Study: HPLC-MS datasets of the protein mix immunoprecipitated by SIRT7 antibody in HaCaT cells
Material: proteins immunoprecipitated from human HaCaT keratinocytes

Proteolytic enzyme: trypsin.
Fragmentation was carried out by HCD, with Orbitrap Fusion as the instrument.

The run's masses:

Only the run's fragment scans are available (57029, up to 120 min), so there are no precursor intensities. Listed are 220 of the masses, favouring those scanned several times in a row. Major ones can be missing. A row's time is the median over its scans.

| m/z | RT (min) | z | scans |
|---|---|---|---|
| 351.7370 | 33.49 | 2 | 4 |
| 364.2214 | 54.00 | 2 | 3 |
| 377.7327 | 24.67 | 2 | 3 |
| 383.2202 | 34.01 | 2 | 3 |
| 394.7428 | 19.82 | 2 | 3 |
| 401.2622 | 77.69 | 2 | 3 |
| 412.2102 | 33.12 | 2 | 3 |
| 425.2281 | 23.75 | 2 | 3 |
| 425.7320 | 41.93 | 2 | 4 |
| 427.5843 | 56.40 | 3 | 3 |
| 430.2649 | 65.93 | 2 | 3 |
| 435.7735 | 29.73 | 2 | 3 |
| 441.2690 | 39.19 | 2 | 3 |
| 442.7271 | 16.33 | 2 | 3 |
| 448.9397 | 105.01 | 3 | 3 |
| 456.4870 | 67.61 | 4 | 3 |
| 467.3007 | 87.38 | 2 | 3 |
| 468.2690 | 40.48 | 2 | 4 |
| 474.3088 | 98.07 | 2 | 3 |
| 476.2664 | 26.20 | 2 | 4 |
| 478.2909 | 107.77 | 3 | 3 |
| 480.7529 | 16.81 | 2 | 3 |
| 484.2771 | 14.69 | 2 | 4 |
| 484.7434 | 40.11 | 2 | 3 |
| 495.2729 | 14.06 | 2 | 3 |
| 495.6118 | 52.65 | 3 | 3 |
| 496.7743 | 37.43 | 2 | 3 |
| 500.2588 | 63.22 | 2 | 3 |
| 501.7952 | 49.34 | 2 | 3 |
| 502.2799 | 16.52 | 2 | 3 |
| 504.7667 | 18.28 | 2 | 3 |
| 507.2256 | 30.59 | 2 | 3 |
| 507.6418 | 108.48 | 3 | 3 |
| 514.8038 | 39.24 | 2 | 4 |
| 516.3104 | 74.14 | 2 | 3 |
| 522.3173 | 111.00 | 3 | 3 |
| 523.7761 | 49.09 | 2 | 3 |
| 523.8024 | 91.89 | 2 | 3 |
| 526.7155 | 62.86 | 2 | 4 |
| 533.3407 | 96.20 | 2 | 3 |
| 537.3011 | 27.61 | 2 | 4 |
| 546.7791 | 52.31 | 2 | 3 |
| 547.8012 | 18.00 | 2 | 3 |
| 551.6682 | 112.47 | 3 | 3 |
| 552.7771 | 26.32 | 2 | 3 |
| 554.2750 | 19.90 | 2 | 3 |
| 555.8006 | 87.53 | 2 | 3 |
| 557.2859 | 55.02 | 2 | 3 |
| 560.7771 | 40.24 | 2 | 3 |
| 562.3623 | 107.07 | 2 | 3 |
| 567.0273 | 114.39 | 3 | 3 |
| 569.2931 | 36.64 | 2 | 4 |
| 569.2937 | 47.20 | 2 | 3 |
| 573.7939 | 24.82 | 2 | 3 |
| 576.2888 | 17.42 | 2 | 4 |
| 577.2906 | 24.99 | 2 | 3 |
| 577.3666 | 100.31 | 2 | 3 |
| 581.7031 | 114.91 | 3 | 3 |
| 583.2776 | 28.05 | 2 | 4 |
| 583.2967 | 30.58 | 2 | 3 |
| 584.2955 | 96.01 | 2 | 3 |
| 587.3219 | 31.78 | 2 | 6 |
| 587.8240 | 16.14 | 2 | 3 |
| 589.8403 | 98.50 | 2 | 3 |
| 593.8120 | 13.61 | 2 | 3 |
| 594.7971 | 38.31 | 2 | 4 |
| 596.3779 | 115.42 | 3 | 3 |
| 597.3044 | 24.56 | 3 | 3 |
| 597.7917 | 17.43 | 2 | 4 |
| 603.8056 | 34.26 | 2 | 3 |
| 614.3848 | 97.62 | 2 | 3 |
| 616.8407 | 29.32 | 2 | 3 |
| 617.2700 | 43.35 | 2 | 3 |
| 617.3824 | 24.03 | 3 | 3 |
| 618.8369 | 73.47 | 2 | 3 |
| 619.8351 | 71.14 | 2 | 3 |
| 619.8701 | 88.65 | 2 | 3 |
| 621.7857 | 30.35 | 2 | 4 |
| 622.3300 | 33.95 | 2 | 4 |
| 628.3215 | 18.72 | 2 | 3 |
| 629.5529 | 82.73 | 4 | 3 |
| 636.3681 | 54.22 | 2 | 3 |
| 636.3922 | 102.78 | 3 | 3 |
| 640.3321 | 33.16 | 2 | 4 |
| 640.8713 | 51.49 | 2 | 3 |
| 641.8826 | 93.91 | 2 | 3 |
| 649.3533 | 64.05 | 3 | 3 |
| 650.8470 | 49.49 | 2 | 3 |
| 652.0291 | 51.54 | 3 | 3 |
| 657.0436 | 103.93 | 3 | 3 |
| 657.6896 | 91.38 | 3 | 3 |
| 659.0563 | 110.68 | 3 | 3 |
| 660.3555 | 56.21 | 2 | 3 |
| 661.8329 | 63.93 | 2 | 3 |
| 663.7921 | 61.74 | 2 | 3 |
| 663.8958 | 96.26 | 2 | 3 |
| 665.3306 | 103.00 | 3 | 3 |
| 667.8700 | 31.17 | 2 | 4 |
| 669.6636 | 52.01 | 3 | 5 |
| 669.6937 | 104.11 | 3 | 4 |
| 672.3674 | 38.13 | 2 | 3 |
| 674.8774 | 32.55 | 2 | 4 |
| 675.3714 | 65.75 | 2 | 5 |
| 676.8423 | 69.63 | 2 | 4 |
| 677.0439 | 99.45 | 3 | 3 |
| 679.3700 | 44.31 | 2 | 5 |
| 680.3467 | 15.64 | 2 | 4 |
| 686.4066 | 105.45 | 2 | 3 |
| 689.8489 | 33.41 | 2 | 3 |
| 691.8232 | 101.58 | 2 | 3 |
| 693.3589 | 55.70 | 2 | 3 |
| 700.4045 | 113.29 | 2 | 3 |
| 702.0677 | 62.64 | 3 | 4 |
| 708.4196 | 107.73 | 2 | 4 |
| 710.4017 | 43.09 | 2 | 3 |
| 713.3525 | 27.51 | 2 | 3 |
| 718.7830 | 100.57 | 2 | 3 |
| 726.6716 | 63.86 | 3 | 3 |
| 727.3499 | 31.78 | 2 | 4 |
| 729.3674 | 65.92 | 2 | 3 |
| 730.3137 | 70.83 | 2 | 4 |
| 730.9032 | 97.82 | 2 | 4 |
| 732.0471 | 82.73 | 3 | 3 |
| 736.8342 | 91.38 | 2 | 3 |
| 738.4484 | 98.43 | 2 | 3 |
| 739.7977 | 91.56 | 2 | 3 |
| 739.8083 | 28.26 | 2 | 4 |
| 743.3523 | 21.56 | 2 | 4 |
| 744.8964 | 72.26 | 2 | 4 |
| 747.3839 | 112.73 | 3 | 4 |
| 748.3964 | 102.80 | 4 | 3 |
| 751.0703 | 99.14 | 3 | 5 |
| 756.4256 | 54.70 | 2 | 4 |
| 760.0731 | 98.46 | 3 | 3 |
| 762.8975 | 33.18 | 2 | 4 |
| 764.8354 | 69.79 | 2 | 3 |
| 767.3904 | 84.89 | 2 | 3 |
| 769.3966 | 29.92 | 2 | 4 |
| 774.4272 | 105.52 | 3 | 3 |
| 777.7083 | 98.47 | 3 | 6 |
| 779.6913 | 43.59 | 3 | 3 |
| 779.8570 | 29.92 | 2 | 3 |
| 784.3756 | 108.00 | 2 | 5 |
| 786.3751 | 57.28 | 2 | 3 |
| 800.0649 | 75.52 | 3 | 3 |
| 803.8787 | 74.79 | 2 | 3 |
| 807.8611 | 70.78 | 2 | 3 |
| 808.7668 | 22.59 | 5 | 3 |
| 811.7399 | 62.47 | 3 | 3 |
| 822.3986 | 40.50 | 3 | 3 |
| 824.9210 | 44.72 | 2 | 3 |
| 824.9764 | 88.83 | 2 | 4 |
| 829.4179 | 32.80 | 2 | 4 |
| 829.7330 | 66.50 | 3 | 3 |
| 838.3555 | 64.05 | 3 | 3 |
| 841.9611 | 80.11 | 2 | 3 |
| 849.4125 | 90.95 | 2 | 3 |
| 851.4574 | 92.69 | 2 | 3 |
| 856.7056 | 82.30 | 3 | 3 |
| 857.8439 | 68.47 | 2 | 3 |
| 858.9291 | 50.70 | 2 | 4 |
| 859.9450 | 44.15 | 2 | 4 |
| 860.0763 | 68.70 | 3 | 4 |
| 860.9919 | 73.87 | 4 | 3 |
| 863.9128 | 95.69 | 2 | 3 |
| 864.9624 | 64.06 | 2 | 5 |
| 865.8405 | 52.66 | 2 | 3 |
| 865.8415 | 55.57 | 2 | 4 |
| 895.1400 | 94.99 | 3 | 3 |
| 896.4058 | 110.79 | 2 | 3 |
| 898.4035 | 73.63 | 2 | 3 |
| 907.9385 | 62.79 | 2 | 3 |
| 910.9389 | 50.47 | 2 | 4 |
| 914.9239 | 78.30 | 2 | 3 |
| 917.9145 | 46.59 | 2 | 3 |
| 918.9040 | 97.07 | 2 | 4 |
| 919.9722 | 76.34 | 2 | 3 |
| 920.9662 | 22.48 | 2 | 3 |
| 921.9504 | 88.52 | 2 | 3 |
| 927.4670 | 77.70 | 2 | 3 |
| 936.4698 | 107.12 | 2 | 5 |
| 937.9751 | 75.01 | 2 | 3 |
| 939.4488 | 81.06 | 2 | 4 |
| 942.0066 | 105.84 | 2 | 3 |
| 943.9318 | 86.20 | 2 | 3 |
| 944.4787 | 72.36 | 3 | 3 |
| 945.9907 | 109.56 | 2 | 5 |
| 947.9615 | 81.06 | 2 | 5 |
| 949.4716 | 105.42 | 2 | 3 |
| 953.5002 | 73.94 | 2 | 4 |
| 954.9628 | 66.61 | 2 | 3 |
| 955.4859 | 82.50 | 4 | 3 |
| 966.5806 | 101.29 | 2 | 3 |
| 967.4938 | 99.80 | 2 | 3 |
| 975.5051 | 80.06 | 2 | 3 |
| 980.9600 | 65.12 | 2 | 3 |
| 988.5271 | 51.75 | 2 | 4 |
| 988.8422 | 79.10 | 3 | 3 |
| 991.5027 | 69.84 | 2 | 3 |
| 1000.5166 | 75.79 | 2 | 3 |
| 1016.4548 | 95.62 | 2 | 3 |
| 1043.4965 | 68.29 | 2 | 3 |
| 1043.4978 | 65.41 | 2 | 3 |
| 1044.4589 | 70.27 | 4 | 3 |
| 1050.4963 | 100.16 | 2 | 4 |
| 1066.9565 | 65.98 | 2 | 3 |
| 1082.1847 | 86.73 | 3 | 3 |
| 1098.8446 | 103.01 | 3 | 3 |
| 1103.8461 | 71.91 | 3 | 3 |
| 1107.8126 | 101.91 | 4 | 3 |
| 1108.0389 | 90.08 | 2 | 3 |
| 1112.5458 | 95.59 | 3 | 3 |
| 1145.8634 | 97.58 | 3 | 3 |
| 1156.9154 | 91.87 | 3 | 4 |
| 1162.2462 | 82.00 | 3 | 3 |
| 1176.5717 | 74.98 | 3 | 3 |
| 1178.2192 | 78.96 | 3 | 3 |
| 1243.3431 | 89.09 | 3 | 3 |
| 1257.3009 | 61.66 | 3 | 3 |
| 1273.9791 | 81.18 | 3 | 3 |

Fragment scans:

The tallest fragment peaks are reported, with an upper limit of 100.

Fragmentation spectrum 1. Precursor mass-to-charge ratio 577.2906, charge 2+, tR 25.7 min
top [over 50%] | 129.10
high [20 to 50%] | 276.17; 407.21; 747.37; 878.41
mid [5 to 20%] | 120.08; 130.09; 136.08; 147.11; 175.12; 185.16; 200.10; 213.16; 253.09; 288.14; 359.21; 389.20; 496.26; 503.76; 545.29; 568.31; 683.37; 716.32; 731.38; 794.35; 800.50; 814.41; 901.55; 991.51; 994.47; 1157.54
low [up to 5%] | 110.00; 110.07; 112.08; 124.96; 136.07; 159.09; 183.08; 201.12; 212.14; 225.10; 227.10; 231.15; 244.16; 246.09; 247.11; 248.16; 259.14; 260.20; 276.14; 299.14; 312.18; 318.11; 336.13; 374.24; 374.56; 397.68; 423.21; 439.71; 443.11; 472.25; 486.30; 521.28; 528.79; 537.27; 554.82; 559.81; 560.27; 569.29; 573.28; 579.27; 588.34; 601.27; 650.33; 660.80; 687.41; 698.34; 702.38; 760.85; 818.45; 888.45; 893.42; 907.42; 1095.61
Labelled peaks:
| m/z | ion |
|---|---|
| 147.11 | y1 +K |
| 260.20 | y2 +I |
| 374.24 | y3 +N |
| 521.28 | y4 +M(ox) |
| 650.33 | y5 +E |
| 747.37 | y6 +P |
| 878.41 | y7 +M |
| 439.71 | y7++ |
| 503.76 | y8++ +K |
| 276.17 | b2 +FK |
| 407.21 | b3 +M |
| 129.10 | y1-H2O |
| 130.09 | y1-NH3 |
| 683.37 | y6-CH4SO |
| 814.41 | y7-CH4SO |
| 259.14 | b2-NH3 |
| 389.20 | b3-H2O |
| 545.29 | precursor-CH4SO++ |
| 601.27 | int(PEM(ox)NI) |
| 120.08 | imm(F) |
Call: FKMPEM(ox)NIK
Probability correct: 99%
Source protein: Neuroblast differentiation-associated protein AHNAK (AHNAK, Q09666)

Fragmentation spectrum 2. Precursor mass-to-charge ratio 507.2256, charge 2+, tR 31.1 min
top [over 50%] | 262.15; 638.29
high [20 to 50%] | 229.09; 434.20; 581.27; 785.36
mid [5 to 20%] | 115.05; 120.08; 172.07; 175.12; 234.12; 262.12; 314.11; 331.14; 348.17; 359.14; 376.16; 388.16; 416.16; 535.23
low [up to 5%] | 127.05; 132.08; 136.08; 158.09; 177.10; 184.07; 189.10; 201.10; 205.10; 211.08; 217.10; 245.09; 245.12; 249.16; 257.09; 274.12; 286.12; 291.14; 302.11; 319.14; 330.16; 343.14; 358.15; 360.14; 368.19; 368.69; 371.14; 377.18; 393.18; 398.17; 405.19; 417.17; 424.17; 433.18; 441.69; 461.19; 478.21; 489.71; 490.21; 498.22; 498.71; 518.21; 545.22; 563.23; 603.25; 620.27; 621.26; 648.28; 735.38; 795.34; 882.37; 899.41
Labelled peaks:
| m/z | ion |
|---|---|
| 175.12 | y1 +R |
| 262.15 | y2 +S |
| 377.18 | y3 +D |
| 434.20 | y4 +G |
| 581.27 | y5 +F |
| 291.14 | y5++ |
| 638.29 | y6 +G |
| 785.36 | y7 +F |
| 393.18 | y7++ |
| 899.41 | y8 +N |
| 115.05 | b2 +GG |
| 229.09 | b3 +N |
| 376.16 | b4 +F |
| 433.18 | b5 +G |
| 158.09 | y1-NH3 |
| 245.12 | y2-NH3 |
| 620.27 | y6-H2O |
| 621.26 | y6-NH3 |
| 882.37 | y8-NH3 |
| 441.69 | y8-NH3++ |
| 211.08 | b3-H2O |
| 358.15 | b4-H2O |
| 359.14 | b4-NH3 |
| 416.16 | b5-NH3 |
| 563.23 | b6-NH3 |
| 201.10 | a3 |
| 348.17 | a4 |
| 405.19 | a5 |
| 498.22 | precursor-H2O++ |
| 498.71 | precursor-NH3++ |
| 172.07 | int(GN) |
| 177.10 | int(FG-CO) |
| 205.10 | int(FG) |
| 234.12 | int(NF-CO) |
| 262.12 | int(NF) |
| 319.14 | int(GNF) |
| 120.08 | imm(F) |
Call: GGNFGFGDSR
Probability correct: 99%
Source protein: Heterogeneous nuclear ribonucleoproteins A2/B1 (HNRNPA2B1, P22626)

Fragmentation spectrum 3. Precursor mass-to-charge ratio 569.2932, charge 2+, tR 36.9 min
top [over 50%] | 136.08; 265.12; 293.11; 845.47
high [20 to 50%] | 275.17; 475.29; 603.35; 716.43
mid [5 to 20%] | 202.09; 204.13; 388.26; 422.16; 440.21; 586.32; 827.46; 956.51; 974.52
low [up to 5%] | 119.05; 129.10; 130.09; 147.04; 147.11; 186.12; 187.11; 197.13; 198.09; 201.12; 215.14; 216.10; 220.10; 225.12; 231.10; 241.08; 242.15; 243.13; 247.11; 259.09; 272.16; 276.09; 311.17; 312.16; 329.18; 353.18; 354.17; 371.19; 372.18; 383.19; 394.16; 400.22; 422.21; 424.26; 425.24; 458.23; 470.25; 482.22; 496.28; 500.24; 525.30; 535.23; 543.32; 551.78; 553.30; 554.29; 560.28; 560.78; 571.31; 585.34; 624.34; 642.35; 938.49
Labelled peaks:
| m/z | ion |
|---|---|
| 147.11 | y1 +K |
| 204.13 | y2 +G |
| 275.17 | y3 +A |
| 388.26 | y4 +L |
| 475.29 | y5 +S |
| 603.35 | y6 +Q |
| 716.43 | y7 +L |
| 845.47 | y8 +E |
| 974.52 | y9 +E |
| 293.11 | b2 +YE |
| 422.16 | b3 +E |
| 129.10 | y1-H2O |
| 130.09 | y1-NH3 |
| 186.12 | y2-H2O |
| 187.11 | y2-NH3 |
| 585.34 | y6-H2O |
| 586.32 | y6-NH3 |
| 827.46 | y8-H2O |
| 956.51 | y9-H2O |
| 265.12 | a2 |
| 394.16 | a3 |
| 560.28 | precursor-H2O++ |
| 560.78 | precursor-NH3++ |
| 198.09 | int(QS-H2O) |
| 201.12 | int(SL) |
| 215.14 | int(EL-CO) |
| 216.10 | int(QS) |
| 225.12 | int(EL-H2O) |
| 231.10 | int(EE-CO) |
| 241.08 | int(EE-H2O) |
| 242.15 | int(LQ) |
| 243.13 | int(EL) |
| 259.09 | int(EE) |
| 272.16 | int(SLA) |
| 311.17 | int(LQS-H2O) |
| 329.18 | int(LQS) |
| 353.18 | int(ELQ-H2O) |
| 354.17 | int(EEL-H2O) |
| 371.19 | int(ELQ) |
| 372.18 | int(EEL) |
| 400.22 | int(QSLA) |
| 458.23 | int(ELQS) |
| 500.24 | int(EELQ) |
| 136.08 | imm(Y) |
Call: YEELQSLAGK
Probability correct: 99%
Source protein: Keratin, type II cytoskeletal 8 (KRT8, P05787) (or a close relative)

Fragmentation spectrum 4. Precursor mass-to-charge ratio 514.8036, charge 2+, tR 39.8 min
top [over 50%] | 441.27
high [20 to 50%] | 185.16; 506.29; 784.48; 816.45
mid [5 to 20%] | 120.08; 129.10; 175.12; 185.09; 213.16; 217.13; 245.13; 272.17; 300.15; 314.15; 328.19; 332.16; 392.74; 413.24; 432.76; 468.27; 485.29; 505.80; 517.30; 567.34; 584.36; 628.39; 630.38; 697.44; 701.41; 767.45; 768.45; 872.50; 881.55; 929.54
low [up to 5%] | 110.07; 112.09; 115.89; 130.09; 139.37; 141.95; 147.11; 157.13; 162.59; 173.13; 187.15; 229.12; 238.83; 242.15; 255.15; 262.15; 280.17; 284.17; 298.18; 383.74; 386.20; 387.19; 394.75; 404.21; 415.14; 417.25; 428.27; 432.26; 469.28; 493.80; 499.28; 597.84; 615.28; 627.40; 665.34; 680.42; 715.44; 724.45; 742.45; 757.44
Labelled peaks:
| m/z | ion |
|---|---|
| 147.11 | y1 +K |
| 404.21 | y3 +QE |
| 517.30 | y4 +I |
| 630.38 | y5 +I |
| 701.41 | y6 +A |
| 816.45 | y7 +D |
| 929.54 | y8 +L |
| 213.16 | b2 +VL |
| 328.19 | b3 +D |
| 129.10 | y1-H2O |
| 130.09 | y1-NH3 |
| 386.20 | y3-H2O |
| 387.19 | y3-NH3 |
| 185.16 | a2 |
| 505.80 | precursor-H2O++ |
| 506.29 | precursor-NH3++ |
| 300.15 | int(LDA) |
Call: VLDAIIQEK
Probability correct: 99%
Source protein: Structural maintenance of chromosomes protein 4 (SMC4, Q9NTJ3)

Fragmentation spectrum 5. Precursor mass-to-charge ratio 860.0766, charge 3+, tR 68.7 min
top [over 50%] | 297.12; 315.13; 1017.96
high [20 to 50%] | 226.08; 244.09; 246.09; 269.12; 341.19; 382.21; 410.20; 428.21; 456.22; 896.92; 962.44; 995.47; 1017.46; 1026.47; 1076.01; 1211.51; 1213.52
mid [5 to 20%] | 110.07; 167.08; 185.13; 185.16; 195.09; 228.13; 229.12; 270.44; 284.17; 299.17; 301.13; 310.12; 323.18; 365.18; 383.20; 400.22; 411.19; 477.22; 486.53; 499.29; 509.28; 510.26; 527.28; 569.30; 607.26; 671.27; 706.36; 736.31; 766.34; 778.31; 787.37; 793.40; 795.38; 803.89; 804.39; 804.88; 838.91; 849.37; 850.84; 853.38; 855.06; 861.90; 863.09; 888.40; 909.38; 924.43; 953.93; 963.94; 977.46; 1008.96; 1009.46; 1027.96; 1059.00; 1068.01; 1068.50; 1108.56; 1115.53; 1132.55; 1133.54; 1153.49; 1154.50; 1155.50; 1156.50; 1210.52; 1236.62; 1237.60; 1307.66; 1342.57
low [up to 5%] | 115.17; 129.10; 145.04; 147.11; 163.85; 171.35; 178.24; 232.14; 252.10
Labelled peaks:
| m/z | ion |
|---|---|
| 147.11 | y1 +K |
| 284.17 | y2 +H |
| 341.19 | y3 +G |
| 456.22 | y4 +N(deam) |
| 569.30 | y5 +L |
| 706.36 | y6 +H |
| 793.40 | y7 +S |
| 924.43 | y8 +M |
| 995.47 | y9 +A |
| 1108.56 | y10 +L |
| 1236.62 | y11 +Q |
| 1307.66 | y12 +A |
| 803.89 | y15++ +GNQ |
| 896.92 | y17++ +AD |
| 962.44 | y18++ +M |
| 1026.47 | y19++ +Q |
| 1076.01 | y20++ +V |
| 1132.55 | y21++ +L |
| 244.09 | b2 +EN |
| 315.13 | b3 +A |
| 428.21 | b4 +L |
| 527.28 | b5 +V |
| 129.10 | y1-H2O |
| 323.18 | y3-H2O |
| 977.46 | y9-H2O |
| 795.38 | y15-NH3++ |
| 888.40 | y17-NH3++ |
| 953.93 | y18-NH3++ |
| 1017.46 | y19-H2O++ |
| 1017.96 | y19-NH3++ |
| 226.08 | b2-H2O |
| 297.12 | b3-H2O |
| 410.20 | b4-H2O |
| 411.19 | b4-NH3 |
| 509.28 | b5-H2O |
| 510.26 | b5-NH3 |
| 400.22 | a4 |
| 499.29 | a5 |
| 185.13 | int(AL) |
| 195.09 | int(GH) |
| 228.13 | int(VQ) |
| 229.12 | int(LN(deam)) |
| 299.17 | int(NAL) |
| 310.12 | int(N(deam)GH) |
| 110.07 | imm(H) |
| 804.39 | y15++ M+1 |
Call: ENALVQMADGNQAQLAMSHLN(deam)GHK
Probability correct: 99%
Source protein: Polypyrimidine tract-binding protein 1 (PTBP1, P26599)

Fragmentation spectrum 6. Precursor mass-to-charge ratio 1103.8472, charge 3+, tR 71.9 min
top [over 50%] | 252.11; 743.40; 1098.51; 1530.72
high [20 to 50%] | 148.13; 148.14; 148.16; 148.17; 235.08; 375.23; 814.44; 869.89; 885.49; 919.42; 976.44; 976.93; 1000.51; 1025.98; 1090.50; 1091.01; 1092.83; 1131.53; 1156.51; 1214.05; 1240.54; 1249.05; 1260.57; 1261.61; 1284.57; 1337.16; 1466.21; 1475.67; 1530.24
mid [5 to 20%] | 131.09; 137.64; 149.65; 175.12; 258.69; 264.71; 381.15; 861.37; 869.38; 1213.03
Labelled peaks:
| m/z | ion |
|---|---|
| 175.12 | y1 +R |
| 375.23 | y3 +LS |
| 743.40 | y7 |
| 814.44 | y8 +A |
| 885.49 | y9 +A |
| 1000.51 | y10 +D |
| 1131.53 | y11 +M |
| 1260.57 | y12 +E |
| 252.11 | b2 +NH |
| 381.15 | b3 +E |
| 869.38 | b16++ |
| 1213.03 | b22++ |
| 1261.61 | y25-H2O++ |
| 235.08 | b2-NH3 |
| 869.89 | b16++ M+1 |
Call: NHEEEMNALRGQVGGDVNVEMDAAPGVDLSR
Probability correct: 90%
Source protein: Keratin, type I cytoskeletal 14 (KRT14, P02533) (or a close relative)

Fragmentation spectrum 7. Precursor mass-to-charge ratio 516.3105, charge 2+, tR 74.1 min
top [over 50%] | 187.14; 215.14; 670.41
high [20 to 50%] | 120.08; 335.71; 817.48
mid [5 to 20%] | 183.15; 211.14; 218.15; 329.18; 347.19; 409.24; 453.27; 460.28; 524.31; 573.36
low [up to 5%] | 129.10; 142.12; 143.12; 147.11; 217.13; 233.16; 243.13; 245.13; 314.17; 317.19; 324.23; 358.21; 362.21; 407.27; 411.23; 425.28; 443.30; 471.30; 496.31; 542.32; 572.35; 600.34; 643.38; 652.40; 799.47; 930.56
Labelled peaks:
| m/z | ion |
|---|---|
| 147.11 | y1 +K |
| 218.15 | y2 +A |
| 347.19 | y3 +E |
| 460.28 | y4 +I |
| 573.36 | y5 +L |
| 670.41 | y6 +P |
| 335.71 | y6++ |
| 817.48 | y7 +F |
| 409.24 | y7++ |
| 930.56 | y8 +L |
| 215.14 | b2 +TL |
| 362.21 | b3 +F |
| 572.35 | b5 +PL |
| 129.10 | y1-H2O |
| 329.18 | y3-H2O |
| 652.40 | y6-H2O |
| 799.47 | y7-H2O |
| 187.14 | a2 |
| 183.15 | int(PL-CO) |
| 211.14 | int(PL) |
| 217.13 | int(FP-CO) |
| 243.13 | int(IE) |
| 245.13 | int(FP) |
| 314.17 | int(IEA) |
| 324.23 | int(PLI) |
| 358.21 | int(LFP) |
| 453.27 | int(PLIE) |
| 471.30 | int(LFPL) |
| 524.31 | int(PLIEA) |
| 120.08 | imm(F) |
Call: TLFPLIEAK
Probability correct: 99%
Source protein: X-ray repair cross-complementing protein 5 (XRCC5, P13010)

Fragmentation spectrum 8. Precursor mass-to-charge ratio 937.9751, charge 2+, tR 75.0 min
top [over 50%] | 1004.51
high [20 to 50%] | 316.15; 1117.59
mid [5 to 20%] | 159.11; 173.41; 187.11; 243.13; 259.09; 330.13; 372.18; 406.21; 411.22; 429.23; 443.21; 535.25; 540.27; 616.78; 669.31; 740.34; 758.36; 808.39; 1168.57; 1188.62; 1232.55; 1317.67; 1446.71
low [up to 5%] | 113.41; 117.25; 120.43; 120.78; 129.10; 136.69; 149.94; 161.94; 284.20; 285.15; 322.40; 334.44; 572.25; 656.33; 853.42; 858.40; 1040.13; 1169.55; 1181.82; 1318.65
Labelled peaks:
| m/z | ion |
|---|---|
| 406.21 | y4 |
| 535.25 | y5 +E |
| 808.39 | y8 +TTA |
| 1004.51 | y10 +PV |
| 1117.59 | y11 +L |
| 1188.62 | y12 +A |
| 1317.67 | y13 +E |
| 1446.71 | y14 +E |
| 187.11 | b2 +SV |
| 316.15 | b3 +E |
| 429.23 | b4 +L |
| 758.36 | b7 +EEA |
| 129.10 | y1-H2O |
| 411.22 | b4-H2O |
| 540.27 | b5-H2O |
| 669.31 | b6-H2O |
| 740.34 | b7-H2O |
| 853.42 | b8-H2O |
| 159.11 | a2 |
| 243.13 | int(EL) |
| 259.09 | int(EE) |
| 330.13 | int(EEA) |
| 372.18 | int(ELE) |
| 443.21 | int(LEEA) |
Call: SVELEEALPVTTAEGMAK
Probability correct: 99%
Source protein: Histone H1.10 (H1-10, Q92522)

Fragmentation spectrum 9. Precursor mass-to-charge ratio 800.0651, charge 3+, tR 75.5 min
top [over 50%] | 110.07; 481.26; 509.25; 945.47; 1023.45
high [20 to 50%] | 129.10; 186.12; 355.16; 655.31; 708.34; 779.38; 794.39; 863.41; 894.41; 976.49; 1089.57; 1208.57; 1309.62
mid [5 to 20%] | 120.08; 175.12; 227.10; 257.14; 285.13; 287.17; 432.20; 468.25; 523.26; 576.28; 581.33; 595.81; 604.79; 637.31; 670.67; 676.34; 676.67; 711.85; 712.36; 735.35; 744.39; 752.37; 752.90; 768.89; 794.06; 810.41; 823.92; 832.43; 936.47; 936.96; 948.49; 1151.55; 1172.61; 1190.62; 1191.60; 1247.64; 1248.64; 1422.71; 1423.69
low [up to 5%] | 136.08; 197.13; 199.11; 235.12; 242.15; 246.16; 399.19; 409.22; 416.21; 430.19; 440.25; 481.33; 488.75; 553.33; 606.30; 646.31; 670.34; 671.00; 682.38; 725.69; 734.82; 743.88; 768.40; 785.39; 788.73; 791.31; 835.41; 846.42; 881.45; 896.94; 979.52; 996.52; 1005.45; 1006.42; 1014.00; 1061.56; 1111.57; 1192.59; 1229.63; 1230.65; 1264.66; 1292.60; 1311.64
Labelled peaks:
| m/z | ion |
|---|---|
| 175.12 | y1 +R |
| 246.16 | y2 +A |
| 409.22 | y3 +Y |
| 523.26 | y4 +N |
| 637.31 | y5 +N |
| 708.34 | y6 +A |
| 779.38 | y7 +A |
| 894.41 | y8 +D |
| 1023.45 | y9 +E |
| 1151.55 | y10 +K |
| 576.28 | y10++ |
| 1208.57 | y11 +G |
| 604.79 | y11++ |
| 1309.62 | y12 +T |
| 655.31 | y12++ |
| 1422.71 | y13 +I |
| 711.85 | y13++ |
| 768.40 | y14++ +L |
| 832.43 | y15++ +Q |
| 896.94 | y16++ +E |
| 945.47 | y17++ +P |
| 1014.00 | y18++ +H |
| 676.34 | y18+++ |
| 509.25 | b4 |
| 606.30 | b5 +P |
| 735.35 | b6 +E |
| 863.41 | b7 +Q |
| 432.20 | b7++ |
| 976.49 | b8 +L |
| 488.75 | b8++ |
| 1089.57 | b9 +I |
| 1190.62 | b10 +T |
| 595.81 | b10++ |
| 1247.64 | b11 +G |
| 752.90 | b13++ +KE |
| 810.41 | b14++ +D |
| 881.45 | b16++ +AA |
| 1005.45 | y9-H2O |
| 1006.42 | y9-NH3 |
| 646.31 | y12-H2O++ |
| 936.47 | y17-H2O++ |
| 936.96 | y17-NH3++ |
| 1172.61 | b10-H2O |
| 1229.63 | b11-H2O |
| 743.88 | b13-H2O++ |
| 744.39 | b13-NH3++ |
| 197.13 | a2 |
| 481.26 | a4 |
| 835.41 | a7 |
| 948.49 | a8 |
| 794.06 | precursor-H2O+++ |
| 794.39 | precursor-NH3+++ |
| 186.12 | int(GK) |
| 199.11 | int(PE-CO) |
| 227.10 | int(PE) |
| 235.12 | int(HP) |
| 242.15 | int(QL) |
| 257.14 | int(FH-CO) |
| 285.13 | int(FH) |
| 287.17 | int(TGK) |
| 355.16 | int(PEQ) |
| 416.21 | int(TGKE) |
| 430.19 | int(GKED) |
| 468.25 | int(PEQL) |
| 581.33 | int(PEQLI) |
| 682.38 | int(PEQLIT) |
| 110.07 | imm(H) |
| 120.08 | imm(F) |
| 136.08 | imm(Y) |
| 676.67 | y18+++ M+1 |
| 712.36 | y13++ M+1 |
| 768.89 | y14++ M+1 |
| 1248.64 | b11 M+1 |
Call: (pyro)-QLFHPEQLITGKEDAANNYAR
Probability correct: 99%
Source protein: Tubulin alpha-1B chain (TUBA1B, P68363) (or a close relative)

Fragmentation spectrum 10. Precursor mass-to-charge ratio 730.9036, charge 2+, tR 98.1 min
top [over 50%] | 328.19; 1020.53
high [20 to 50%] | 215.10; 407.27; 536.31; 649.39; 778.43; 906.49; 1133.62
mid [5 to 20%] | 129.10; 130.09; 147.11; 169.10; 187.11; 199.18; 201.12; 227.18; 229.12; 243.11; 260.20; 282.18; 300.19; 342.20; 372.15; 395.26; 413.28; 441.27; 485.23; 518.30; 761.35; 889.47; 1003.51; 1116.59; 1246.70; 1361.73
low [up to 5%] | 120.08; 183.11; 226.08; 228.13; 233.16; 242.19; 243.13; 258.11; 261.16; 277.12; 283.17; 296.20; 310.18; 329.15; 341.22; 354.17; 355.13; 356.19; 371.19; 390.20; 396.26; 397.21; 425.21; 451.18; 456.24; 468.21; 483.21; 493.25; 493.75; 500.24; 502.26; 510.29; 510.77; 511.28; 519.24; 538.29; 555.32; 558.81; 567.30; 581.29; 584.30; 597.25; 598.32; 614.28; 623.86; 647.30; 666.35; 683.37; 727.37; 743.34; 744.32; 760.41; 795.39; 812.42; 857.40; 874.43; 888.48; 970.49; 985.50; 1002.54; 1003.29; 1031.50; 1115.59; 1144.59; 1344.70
Labelled peaks:
| m/z | ion |
|---|---|
| 147.11 | y1 +K |
| 260.20 | y2 +L |
| 407.27 | y3 +F |
| 536.31 | y4 +E |
| 649.39 | y5 +I |
| 778.43 | y6 +E |
| 906.49 | y7 +Q |
| 1020.53 | y8 +N |
| 510.77 | y8++ |
| 1133.62 | y9 +L |
| 1246.70 | y10 +L |
| 623.86 | y10++ |
| 1361.73 | y11 +D |
| 215.10 | b2 +VD |
| 328.19 | b3 +L |
| 441.27 | b4 +L |
| 555.32 | b5 +N |
| 683.37 | b6 +Q |
| 812.42 | b7 +E |
| 129.10 | y1-H2O |
| 130.09 | y1-NH3 |
| 242.19 | y2-H2O |
| 518.30 | y4-H2O |
| 888.48 | y7-H2O |
| 889.47 | y7-NH3 |
| 1003.51 | y8-NH3 |
| 502.26 | y8-NH3++ |
| 1116.59 | y9-NH3 |
| 1344.70 | y11-NH3 |
| 310.18 | b3-H2O |
| 538.29 | b5-NH3 |
| 666.35 | b6-NH3 |
| 795.39 | b7-NH3 |
| 187.11 | a2 |
| 300.19 | a3 |
| 413.28 | a4 |
| 199.18 | int(LL-CO) |
| 201.12 | int(DL-CO) |
| 227.18 | int(LL) |
| 228.13 | int(LN) |
| 229.12 | int(DL) |
| 233.16 | int(FL-CO) |
| 243.11 | int(NQ) |
| 243.13 | int(EI) |
| 258.11 | int(QE) |
| 261.16 | int(FL) |
| 277.12 | int(EF) |
| 341.22 | int(LLN) |
| 342.20 | int(DLL) |
| 356.19 | int(LNQ) |
| 371.19 | int(QEI) |
| 372.15 | int(NQE) |
| 390.20 | int(IEF) |
| 456.24 | int(DLLN) |
| 485.23 | int(LNQE) |
| 500.24 | int(QEIE) |
| 120.08 | imm(F) |
Call: VDLLNQEIEFLK
Probability correct: 99%
Source protein: Keratin, type II cytoskeletal 2 epidermal (KRT2, P35908) (or a close relative)

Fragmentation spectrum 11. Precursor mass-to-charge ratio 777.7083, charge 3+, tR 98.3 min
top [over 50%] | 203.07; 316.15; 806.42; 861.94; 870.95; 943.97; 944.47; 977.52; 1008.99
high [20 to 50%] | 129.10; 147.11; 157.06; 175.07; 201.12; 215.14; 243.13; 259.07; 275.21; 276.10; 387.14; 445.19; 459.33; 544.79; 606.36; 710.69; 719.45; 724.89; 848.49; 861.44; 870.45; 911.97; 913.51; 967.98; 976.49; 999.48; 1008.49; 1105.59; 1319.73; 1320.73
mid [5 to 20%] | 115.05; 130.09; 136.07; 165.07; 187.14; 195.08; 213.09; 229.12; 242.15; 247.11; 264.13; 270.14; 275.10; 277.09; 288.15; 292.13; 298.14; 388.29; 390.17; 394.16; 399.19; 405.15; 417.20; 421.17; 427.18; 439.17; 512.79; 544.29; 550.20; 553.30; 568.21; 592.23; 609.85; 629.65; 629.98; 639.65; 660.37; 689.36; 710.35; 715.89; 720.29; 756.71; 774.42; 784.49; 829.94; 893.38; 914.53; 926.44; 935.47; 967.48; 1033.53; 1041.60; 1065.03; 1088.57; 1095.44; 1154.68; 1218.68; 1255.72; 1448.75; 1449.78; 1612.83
Labelled peaks:
| m/z | ion |
|---|---|
| 147.11 | y1 +K |
| 275.21 | y2 +K |
| 388.29 | y3 +L |
| 459.33 | y4 +A |
| 606.36 | y5 +M(ox) |
| 719.45 | y6 +L |
| 848.49 | y7 +E |
| 977.52 | y8 +E |
| 1105.59 | y9 +Q |
| 553.30 | y9++ |
| 1218.68 | y10 +L |
| 609.85 | y10++ |
| 1319.73 | y11 +T |
| 660.37 | y11++ |
| 1448.75 | y12 +E |
| 724.89 | y12++ |
| 806.42 | y13++ +Y |
| 870.45 | y14++ +Q |
| 943.97 | y15++ +M(ox) |
| 1008.49 | y16++ +E |
| 1065.03 | y17++ +L |
| 710.35 | y17+++ |
| 203.07 | b2 +SD |
| 316.15 | b3 +L |
| 445.19 | b4 +E |
| 592.23 | b5 +M(ox) |
| 720.29 | b6 +Q |
| 129.10 | y1-H2O |
| 130.09 | y1-NH3 |
| 784.49 | y7-CH4SO |
| 1041.60 | y9-CH4SO |
| 1088.57 | y9-NH3 |
| 544.29 | y9-H2O++ |
| 544.79 | y9-NH3++ |
| 1154.68 | y10-CH4SO |
| 1255.72 | y11-CH4SO |
| 715.89 | y12-H2O++ |
| 774.42 | y13-CH4SO++ |
| 861.44 | y14-H2O++ |
| 861.94 | y14-NH3++ |
| 911.97 | y15-CH4SO++ |
| 976.49 | y16-CH4SO++ |
| 999.48 | y16-H2O++ |
| 298.14 | b3-H2O |
| 427.18 | b4-H2O |
| 1095.44 | b9-H2O |
| 175.07 | a2 |
| 288.15 | a3 |
| 417.20 | a4 |
| 187.14 | int(TL-CO) |
| 201.12 | int(DL-CO) |
| 215.14 | int(TL) |
| 229.12 | int(DL) |
| 242.15 | int(LQ) |
| 243.13 | int(LE) |
| 259.07 | int(EM(ox)-H2O) |
| 264.13 | int(QY-CO) |
| 276.10 | int(M(ox)Q) |
| 277.09 | int(EM(ox)) |
| 292.13 | int(QY) |
| 387.14 | int(EM(ox)Q-H2O) |
| 390.17 | int(LEM(ox)) |
| 394.16 | int(YET) |
| 405.15 | int(EM(ox)Q) |
| 421.17 | int(QYE) |
| 439.17 | int(M(ox)QY) |
| 568.21 | int(EM(ox)QY) |
| 136.07 | imm(Y) |
| 710.69 | y17+++ M+1 |
| 870.95 | y14++ M+1 |
| 944.47 | y15++ M+1 |
| 1008.99 | y16++ M+1 |
| 1320.73 | y11 M+1 |
Call: SDLEM(ox)QYETLQEELM(ox)ALKK
Probability correct: 99%
Source protein: Keratin, type I cytoskeletal 9 (KRT9, P35527) (or a close relative)

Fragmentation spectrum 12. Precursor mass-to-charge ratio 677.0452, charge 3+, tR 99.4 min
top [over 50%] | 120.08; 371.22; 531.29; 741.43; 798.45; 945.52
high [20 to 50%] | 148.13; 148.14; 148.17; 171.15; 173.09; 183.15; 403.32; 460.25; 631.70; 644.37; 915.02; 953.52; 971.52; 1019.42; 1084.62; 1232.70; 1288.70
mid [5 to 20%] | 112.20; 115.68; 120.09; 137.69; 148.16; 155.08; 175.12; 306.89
Labelled peaks:
| m/z | ion |
|---|---|
| 175.12 | y1 +R |
| 460.25 | y4 +DVA |
| 531.29 | y5 +A |
| 644.37 | y6 +I |
| 741.43 | y7 +P |
| 371.22 | y7++ |
| 798.45 | y8 +G |
| 945.52 | y9 +F |
| 915.02 | y17++ |
| 971.52 | b9 |
| 1084.62 | b10 +I |
| 1288.70 | b12 +FG |
| 953.52 | b9-H2O |
| 173.09 | a2 |
| 155.08 | int(GP) |
| 120.08 | imm(F) |
Call: EAGFLRPVTIFGPIADVAR
Probability correct: 99%
Source protein: Tight junction protein 1 (TJP1, Q07157)

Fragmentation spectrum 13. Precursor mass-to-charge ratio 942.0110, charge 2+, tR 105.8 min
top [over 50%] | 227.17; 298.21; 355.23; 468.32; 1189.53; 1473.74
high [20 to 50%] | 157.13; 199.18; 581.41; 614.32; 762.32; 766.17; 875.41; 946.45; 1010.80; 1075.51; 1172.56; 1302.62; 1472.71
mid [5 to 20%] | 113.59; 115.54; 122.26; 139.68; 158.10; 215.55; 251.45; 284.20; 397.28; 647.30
Labelled peaks:
| m/z | ion |
|---|---|
| 647.30 | y6 |
| 762.32 | y7 +D |
| 875.41 | y8 +L |
| 946.45 | y9 +A |
| 1075.51 | y10 +E |
| 1189.53 | y11 +N |
| 1302.62 | y12 +I |
| 1472.71 | y14 +GL |
| 227.17 | b2 +IL |
| 298.21 | b3 +A |
| 468.32 | b5 +IG |
| 581.41 | b6 +L |
| 199.18 | a2 |
| 284.20 | int(IGL) |
| 355.23 | int(LAIG) |
Call: ILAIGLINEALDEGDAQK
Probability correct: 99%
Source protein: Ras GTPase-activating-like protein IQGAP1 (IQGAP1, P46940)

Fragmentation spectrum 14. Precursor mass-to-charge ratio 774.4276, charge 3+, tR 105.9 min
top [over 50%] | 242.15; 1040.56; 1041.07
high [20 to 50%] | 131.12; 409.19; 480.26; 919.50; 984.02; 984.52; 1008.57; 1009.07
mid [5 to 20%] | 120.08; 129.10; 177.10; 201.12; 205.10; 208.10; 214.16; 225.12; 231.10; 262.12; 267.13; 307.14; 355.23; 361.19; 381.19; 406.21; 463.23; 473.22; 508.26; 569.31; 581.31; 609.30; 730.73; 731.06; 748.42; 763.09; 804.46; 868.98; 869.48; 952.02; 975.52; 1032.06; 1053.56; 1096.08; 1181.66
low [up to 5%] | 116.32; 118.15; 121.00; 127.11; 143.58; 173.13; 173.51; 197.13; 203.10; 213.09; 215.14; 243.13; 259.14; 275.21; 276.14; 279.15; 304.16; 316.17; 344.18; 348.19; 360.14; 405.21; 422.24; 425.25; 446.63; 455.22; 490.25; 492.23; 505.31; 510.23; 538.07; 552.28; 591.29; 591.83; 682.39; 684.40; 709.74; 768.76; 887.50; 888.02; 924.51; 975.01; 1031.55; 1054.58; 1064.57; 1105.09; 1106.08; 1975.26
Labelled peaks:
| m/z | ion |
|---|---|
| 275.21 | y2 +KK |
| 422.24 | y3 +M(ox) |
| 569.31 | y4 +F |
| 682.39 | y5 +L |
| 924.51 | y7 +EL |
| 1053.56 | y8 +E |
| 1181.66 | y9 +K |
| 804.46 | y13++ |
| 868.98 | y14++ +E |
| 919.50 | y15++ +T |
| 984.02 | y16++ +E |
| 1040.56 | y17++ +L |
| 242.15 | b2 +LQ |
| 355.23 | b3 +L |
| 129.10 | y1-H2O |
| 405.21 | y3-NH3 |
| 552.28 | y4-NH3 |
| 887.50 | y15-CH4SO++ |
| 952.02 | y16-CH4SO++ |
| 975.01 | y16-H2O++ |
| 975.52 | y16-NH3++ |
| 1008.57 | y17-CH4SO++ |
| 1031.55 | y17-H2O++ |
| 1032.06 | y17-NH3++ |
| 1096.08 | y18-NH3++ |
| 225.12 | b2-NH3 |
| 214.16 | a2 |
| 768.76 | precursor-NH3+++ |
| 344.18 | int(LET) |
| 360.14 | int(ETE) |
| 473.22 | int(LETE) |
| 120.08 | imm(F) |
| 869.48 | y14++ M+1 |
| 984.52 | y16++ M+1 |
| 1009.07 | y17-CH4SO++ M+1 |
| 1041.07 | y17++ M+1 |
Call: LQLETEIEALKEELLFM(ox)KK
Probability correct: 99%
Source protein: Keratin, type I cytoskeletal 18 (KRT18, P05783) (or a close relative)

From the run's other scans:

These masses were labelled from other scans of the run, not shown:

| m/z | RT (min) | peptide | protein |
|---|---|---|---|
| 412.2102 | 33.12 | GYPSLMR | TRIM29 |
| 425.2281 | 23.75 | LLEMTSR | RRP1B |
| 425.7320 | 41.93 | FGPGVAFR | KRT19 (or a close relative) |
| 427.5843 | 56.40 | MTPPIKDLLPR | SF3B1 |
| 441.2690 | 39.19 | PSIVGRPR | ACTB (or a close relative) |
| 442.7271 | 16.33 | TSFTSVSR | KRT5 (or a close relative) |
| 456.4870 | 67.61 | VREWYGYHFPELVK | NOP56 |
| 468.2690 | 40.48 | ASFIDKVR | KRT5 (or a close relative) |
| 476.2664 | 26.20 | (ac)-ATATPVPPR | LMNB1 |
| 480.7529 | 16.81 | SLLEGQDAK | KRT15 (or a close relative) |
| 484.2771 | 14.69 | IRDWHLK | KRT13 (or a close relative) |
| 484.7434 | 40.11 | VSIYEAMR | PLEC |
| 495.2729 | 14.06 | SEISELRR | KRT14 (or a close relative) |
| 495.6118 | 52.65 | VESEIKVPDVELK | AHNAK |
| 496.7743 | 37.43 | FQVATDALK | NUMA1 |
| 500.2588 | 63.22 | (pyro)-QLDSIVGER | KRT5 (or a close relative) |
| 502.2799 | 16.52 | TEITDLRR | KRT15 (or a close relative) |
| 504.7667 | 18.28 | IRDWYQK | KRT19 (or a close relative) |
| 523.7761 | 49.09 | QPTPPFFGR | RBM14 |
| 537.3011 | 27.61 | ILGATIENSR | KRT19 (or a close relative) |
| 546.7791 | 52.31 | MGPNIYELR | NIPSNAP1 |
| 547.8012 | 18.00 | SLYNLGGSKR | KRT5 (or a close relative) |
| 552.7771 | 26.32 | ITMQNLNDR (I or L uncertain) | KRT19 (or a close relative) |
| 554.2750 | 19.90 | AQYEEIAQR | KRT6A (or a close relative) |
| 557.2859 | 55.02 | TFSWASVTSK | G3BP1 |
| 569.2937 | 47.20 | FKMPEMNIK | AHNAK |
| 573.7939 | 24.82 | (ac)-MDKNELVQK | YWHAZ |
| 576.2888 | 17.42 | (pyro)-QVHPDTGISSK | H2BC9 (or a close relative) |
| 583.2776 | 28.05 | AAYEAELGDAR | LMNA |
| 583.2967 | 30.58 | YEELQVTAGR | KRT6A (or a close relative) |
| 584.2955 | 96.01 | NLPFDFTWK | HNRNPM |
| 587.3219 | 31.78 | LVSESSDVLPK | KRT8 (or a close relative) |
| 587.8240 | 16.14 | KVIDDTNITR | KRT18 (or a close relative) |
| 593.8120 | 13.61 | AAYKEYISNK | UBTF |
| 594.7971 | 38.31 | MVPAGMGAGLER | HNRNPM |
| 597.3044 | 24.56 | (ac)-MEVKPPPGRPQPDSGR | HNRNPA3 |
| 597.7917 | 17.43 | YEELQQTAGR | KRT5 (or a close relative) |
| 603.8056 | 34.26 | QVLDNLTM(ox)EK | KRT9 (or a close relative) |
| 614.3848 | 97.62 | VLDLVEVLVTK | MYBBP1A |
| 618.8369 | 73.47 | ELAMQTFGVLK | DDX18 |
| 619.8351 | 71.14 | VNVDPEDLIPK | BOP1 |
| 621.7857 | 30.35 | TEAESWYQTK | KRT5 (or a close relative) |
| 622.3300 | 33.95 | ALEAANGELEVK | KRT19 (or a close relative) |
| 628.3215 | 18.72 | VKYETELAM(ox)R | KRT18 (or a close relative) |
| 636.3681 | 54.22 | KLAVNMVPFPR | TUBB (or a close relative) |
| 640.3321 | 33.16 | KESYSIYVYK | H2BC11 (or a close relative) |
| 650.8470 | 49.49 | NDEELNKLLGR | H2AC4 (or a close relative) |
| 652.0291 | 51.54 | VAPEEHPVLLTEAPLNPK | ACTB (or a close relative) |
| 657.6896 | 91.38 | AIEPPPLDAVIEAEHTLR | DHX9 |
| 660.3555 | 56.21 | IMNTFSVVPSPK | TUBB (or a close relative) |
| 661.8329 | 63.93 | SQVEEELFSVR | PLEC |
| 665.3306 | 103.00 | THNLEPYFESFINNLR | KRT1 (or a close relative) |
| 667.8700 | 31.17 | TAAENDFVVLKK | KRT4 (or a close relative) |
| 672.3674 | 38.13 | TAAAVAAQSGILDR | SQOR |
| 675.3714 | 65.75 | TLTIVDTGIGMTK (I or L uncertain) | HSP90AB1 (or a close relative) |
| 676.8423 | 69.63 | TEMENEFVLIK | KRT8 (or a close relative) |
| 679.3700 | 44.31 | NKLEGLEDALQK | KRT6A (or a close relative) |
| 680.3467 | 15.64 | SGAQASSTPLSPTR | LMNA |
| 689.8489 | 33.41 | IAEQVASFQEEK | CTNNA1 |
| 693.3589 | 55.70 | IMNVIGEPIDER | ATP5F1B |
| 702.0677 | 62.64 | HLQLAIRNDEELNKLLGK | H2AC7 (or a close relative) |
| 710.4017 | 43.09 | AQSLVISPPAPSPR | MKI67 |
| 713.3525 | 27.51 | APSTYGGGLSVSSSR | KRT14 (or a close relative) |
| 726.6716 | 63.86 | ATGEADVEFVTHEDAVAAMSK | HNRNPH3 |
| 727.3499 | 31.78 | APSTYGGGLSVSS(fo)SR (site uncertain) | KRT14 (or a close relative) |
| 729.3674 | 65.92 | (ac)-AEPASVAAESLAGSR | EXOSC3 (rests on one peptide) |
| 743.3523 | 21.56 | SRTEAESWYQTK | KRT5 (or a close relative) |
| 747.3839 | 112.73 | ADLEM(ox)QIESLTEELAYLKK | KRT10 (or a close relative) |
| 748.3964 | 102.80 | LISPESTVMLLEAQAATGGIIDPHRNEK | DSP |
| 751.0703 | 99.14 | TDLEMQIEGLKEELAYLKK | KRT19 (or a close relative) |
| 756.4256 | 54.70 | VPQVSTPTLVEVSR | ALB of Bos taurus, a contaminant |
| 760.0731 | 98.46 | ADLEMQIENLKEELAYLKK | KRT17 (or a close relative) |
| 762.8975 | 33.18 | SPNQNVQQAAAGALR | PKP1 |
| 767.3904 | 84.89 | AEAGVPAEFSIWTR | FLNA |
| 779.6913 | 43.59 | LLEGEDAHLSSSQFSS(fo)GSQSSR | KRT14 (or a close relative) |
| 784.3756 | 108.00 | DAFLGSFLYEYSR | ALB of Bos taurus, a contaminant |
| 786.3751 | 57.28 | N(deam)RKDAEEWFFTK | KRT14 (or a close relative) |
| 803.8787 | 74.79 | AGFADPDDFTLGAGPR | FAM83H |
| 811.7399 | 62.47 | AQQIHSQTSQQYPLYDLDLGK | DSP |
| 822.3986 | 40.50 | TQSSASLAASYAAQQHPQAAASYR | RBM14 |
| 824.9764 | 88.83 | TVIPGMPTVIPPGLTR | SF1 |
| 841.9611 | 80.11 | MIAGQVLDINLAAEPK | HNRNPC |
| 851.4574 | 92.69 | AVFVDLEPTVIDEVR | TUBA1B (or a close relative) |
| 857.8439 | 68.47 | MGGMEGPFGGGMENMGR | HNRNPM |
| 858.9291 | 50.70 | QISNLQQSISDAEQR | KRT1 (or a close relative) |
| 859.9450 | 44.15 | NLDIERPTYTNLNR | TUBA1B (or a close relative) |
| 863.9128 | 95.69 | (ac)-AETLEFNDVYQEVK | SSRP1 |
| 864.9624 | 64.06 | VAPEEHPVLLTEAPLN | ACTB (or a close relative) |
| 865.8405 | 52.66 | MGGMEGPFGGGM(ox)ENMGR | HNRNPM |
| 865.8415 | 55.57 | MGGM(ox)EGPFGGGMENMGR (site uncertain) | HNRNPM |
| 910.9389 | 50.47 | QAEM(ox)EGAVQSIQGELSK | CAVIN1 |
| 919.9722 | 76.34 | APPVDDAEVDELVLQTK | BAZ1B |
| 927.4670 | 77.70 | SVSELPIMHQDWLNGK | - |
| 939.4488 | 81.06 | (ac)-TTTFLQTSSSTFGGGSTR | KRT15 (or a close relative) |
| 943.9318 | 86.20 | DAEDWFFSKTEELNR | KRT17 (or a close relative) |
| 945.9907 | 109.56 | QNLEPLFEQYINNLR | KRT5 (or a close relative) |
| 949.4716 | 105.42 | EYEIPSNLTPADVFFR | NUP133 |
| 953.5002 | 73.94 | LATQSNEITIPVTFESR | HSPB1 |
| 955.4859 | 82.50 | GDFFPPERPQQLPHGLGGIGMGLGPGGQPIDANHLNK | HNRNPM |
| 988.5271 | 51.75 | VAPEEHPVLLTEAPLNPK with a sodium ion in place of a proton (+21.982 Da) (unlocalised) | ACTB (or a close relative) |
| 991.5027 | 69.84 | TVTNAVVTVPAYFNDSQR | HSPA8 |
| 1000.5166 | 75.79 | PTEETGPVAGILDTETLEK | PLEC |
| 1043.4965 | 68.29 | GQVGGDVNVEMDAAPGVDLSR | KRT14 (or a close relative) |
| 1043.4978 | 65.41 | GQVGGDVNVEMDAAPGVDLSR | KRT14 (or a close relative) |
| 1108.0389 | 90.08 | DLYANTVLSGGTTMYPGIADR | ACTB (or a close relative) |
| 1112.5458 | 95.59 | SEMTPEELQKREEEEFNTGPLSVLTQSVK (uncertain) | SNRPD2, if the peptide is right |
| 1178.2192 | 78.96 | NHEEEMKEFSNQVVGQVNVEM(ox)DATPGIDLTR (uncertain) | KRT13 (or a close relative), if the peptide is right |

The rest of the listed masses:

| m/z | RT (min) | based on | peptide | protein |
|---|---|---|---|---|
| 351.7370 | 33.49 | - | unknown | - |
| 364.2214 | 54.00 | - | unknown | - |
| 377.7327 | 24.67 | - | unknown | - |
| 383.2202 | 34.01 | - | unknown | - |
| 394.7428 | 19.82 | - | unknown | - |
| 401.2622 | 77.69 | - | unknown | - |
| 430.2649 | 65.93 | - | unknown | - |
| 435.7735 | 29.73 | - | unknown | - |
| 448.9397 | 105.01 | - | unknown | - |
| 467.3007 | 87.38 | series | probably a PEG-type polymer or detergent, in a series 44.026 Da apart in neutral mass | - |
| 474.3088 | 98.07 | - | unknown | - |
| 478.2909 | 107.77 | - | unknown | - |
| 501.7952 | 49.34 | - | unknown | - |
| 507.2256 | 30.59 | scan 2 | GGNFGFGDSR | HNRNPA2B1 |
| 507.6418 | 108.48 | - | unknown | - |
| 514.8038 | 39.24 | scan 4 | VLDAIIQEK | SMC4 |
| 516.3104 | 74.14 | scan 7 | TLFPLIEAK | XRCC5 |
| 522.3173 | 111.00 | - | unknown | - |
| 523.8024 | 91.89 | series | probably a PEG-type polymer or detergent, in a series 44.026 Da apart in neutral mass | - |
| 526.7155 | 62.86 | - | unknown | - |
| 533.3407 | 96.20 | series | probably a PEG-type polymer or detergent, in a series 44.026 Da apart in neutral mass | - |
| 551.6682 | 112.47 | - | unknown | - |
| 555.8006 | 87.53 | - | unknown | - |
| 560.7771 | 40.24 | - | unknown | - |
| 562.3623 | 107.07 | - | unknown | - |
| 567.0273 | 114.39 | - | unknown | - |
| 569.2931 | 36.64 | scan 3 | YEELQSLAGK | KRT8 (or a close relative) |
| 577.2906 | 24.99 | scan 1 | FKMPEM(ox)NIK | AHNAK |
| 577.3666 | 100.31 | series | probably a PEG-type polymer or detergent, in a series 44.026 Da apart in neutral mass | - |
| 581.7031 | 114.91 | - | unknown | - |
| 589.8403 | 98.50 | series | probably a PEG-type polymer or detergent, in a series 44.026 Da apart in neutral mass | - |
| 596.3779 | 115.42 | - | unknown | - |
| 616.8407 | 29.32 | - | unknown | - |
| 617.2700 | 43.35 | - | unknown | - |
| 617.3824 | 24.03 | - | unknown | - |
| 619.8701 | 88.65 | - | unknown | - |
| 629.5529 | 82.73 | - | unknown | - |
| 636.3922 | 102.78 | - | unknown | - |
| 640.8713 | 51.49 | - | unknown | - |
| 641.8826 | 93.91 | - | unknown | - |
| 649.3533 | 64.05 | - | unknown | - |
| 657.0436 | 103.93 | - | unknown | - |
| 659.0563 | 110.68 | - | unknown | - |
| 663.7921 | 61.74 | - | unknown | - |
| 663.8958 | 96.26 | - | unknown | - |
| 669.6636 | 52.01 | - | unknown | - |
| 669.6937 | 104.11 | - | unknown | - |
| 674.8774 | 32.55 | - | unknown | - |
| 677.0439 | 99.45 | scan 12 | EAGFLRPVTIFGPIADVAR | TJP1 |
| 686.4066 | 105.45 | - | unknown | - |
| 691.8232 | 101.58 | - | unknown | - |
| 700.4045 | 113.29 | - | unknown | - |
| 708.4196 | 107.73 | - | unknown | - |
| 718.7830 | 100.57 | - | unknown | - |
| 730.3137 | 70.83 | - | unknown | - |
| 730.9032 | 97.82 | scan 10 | VDLLNQEIEFLK | KRT2 (or a close relative) |
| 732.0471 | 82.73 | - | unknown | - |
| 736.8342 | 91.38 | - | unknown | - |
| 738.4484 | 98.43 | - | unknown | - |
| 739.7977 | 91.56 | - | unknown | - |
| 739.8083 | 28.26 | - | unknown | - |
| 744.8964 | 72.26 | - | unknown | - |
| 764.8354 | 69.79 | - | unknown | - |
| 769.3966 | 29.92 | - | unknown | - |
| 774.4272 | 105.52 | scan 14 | LQLETEIEALKEELLFM(ox)KK | KRT18 (or a close relative) |
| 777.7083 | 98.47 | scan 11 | SDLEM(ox)QYETLQEELM(ox)ALKK | KRT9 (or a close relative) |
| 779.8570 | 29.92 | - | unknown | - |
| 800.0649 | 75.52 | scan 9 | (pyro)-QLFHPEQLITGKEDAANNYAR | TUBA1B (or a close relative) |
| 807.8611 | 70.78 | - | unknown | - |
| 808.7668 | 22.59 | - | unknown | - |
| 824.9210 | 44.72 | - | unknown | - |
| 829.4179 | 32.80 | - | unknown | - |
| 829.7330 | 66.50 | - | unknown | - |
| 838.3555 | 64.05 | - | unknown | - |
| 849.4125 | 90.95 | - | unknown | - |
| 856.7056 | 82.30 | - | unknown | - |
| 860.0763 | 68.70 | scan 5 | ENALVQMADGNQAQLAMSHLN(deam)GHK | PTBP1 |
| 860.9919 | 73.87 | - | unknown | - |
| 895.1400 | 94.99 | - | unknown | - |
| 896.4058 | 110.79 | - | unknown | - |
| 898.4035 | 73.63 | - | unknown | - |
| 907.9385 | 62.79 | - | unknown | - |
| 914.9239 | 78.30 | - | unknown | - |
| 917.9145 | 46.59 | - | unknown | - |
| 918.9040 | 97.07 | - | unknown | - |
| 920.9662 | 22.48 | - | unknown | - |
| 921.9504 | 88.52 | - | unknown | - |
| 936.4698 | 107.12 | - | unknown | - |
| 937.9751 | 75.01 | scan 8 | SVELEEALPVTTAEGMAK | H1-10 |
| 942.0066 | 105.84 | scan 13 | ILAIGLINEALDEGDAQK | IQGAP1 |
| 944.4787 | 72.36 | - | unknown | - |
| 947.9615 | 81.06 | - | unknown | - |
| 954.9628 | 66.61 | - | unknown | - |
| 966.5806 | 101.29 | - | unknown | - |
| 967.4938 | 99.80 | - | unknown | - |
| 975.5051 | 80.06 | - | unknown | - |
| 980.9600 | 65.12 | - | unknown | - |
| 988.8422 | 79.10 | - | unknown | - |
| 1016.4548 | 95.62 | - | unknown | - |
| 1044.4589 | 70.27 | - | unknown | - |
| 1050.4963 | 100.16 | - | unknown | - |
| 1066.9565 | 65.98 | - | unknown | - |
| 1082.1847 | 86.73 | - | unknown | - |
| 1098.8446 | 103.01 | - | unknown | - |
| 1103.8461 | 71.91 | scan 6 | NHEEEMNALRGQVGGDVNVEMDAAPGVDLSR | KRT14 (or a close relative) |
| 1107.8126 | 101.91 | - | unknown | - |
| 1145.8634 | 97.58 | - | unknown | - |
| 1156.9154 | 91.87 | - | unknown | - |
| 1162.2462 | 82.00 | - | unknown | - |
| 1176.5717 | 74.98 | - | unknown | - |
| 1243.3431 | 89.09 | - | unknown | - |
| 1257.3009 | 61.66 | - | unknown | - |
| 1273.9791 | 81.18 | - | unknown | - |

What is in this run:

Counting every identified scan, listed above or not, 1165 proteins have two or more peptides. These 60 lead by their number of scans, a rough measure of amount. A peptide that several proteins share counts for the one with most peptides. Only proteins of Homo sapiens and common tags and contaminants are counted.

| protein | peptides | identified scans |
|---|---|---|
| Plectin (PLEC, Q15149) | 277 | 376 |
| Keratin, type II cytoskeletal 5 (KRT5, P13647) | 70 | 261 |
| Neuroblast differentiation-associated protein AHNAK (AHNAK, Q09666) | 192 | 255 |
| Keratin, type I cytoskeletal 14 (KRT14, P02533) | 73 | 246 |
| Desmoplakin (DSP, P15924) | 153 | 191 |
| Keratin, type II cytoskeletal 8 (KRT8, P05787) | 54 | 187 |
| Myosin-9 (MYH9, P35579) | 111 | 166 |
| Prelamin-A/C (LMNA, P02545) | 75 | 166 |
| Keratin, type I cytoskeletal 19 (KRT19, P08727) | 39 | 148 |
| Proliferation marker protein Ki-67 (MKI67, P46013) | 116 | 138 |
| Keratin, type II cytoskeletal 6A (KRT6A, P02538) | 38 | 128 |
| Actin, cytoplasmic 1 (ACTB, P60709) | 38 | 125 |
| Keratin, type I cytoskeletal 18 (KRT18, P05783) | 41 | 118 |
| Heterogeneous nuclear ribonucleoprotein M (HNRNPM, P52272) | 37 | 111 |
| Keratin, type II cytoskeletal 7 (KRT7, P08729) | 43 | 101 |
| Nucleoprotein TPR (TPR, P12270) | 84 | 95 |
| Keratin, type II cytoskeletal 1 (KRT1, P04264) | 40 | 87 |
| DNA-dependent protein kinase catalytic subunit (PRKDC, P78527) | 72 | 83 |
| Filamin-B (FLNB, O75369) | 70 | 82 |
| Histone H4 (H4C1, P62805) | 18 | 78 |
| Nuclear mitotic apparatus protein 1 (NUMA1, Q14980) | 61 | 75 |
| DNA topoisomerase 2-alpha (TOP2A, P11388) | 58 | 75 |
| Heat shock cognate 71 kDa protein (HSPA8, P11142) | 30 | 74 |
| Histone H2B type 1-H (H2BC9, Q93079) (or a close relative) | 13 | 74 |
| Keratin, type I cytoskeletal 17 (KRT17, Q04695) | 30 | 73 |
| Keratin, type I cytoskeletal 15 (KRT15, P19012) | 26 | 72 |
| Keratin, type I cytoskeletal 9 (KRT9, P35527) | 30 | 67 |
| Heterogeneous nuclear ribonucleoproteins A2/B1 (HNRNPA2B1, P22626) | 28 | 67 |
| Lamin-B1 (LMNB1, P20700) | 40 | 63 |
| Filamin-A (FLNA, P21333) | 58 | 62 |
| Lamin-B2 (LMNB2, Q03252) | 48 | 62 |
| Tripartite motif-containing protein 29 (TRIM29, Q14134) | 40 | 59 |
| Annexin A2 (ANXA2, P07355) | 29 | 58 |
| Non-POU domain-containing octamer-binding protein (NONO, Q15233) | 30 | 57 |
| Endoplasmic reticulum chaperone BiP (HSPA5, P11021) | 38 | 56 |
| Plakophilin-3 (PKP3, Q9Y446) | 37 | 55 |
| Splicing factor, proline- and glutamine-rich (SFPQ, P23246) | 33 | 55 |
| Albumin (ALB, P02769, Bos taurus), a common contaminant | 27 | 55 |
| Periplakin (PPL, O60437) | 50 | 54 |
| Integrin beta-4 (ITGB4, P16144) | 37 | 52 |
| Tubulin beta chain (TUBB, P07437) | 21 | 51 |
| Heterogeneous nuclear ribonucleoproteins C1/C2 (HNRNPC, P07910) | 20 | 51 |
| Keratin, type I cytoskeletal 13 (KRT13, P13646) | 19 | 51 |
| ATP-dependent RNA helicase A (DHX9, Q08211) | 35 | 49 |
| Heterogeneous nuclear ribonucleoprotein U (HNRNPU, Q00839) | 30 | 49 |
| Junction plakoglobin (JUP, P14923) | 30 | 49 |
| Splicing factor 3B subunit 1 (SF3B1, O75533) | 37 | 48 |
| E3 SUMO-protein ligase RanBP2 (RANBP2, P49792) | 42 | 45 |
| Matrin-3 (MATR3, P43243) | 30 | 45 |
| Structural maintenance of chromosomes protein 1A (SMC1A, Q14683) | 39 | 44 |
| LIM domain and actin-binding protein 1 (LIMA1, Q9UHB6) | 38 | 44 |
| Keratin, type I cytoskeletal 10 (KRT10, P13645) | 26 | 44 |
| Heat shock 70 kDa protein 1A (HSPA1A, P0DMV8) | 25 | 44 |
| Myb-binding protein 1A (MYBBP1A, Q9BQG0) | 33 | 43 |
| Protein FAM83H (FAM83H, Q6ZRV2) | 32 | 43 |
| Keratin, type II cytoskeletal 2 epidermal (KRT2, P35908) | 31 | 43 |
| Heat shock protein HSP 90-beta (HSP90AB1, P08238) | 25 | 43 |
| Pre-mRNA-processing-splicing factor 8 (PRPF8, Q6P2Q9) | 38 | 42 |
| Structural maintenance of chromosomes protein 3 (SMC3, Q9UQE7) | 37 | 42 |
| Splicing factor 3B subunit 2 (SF3B2, Q13435) | 30 | 41 |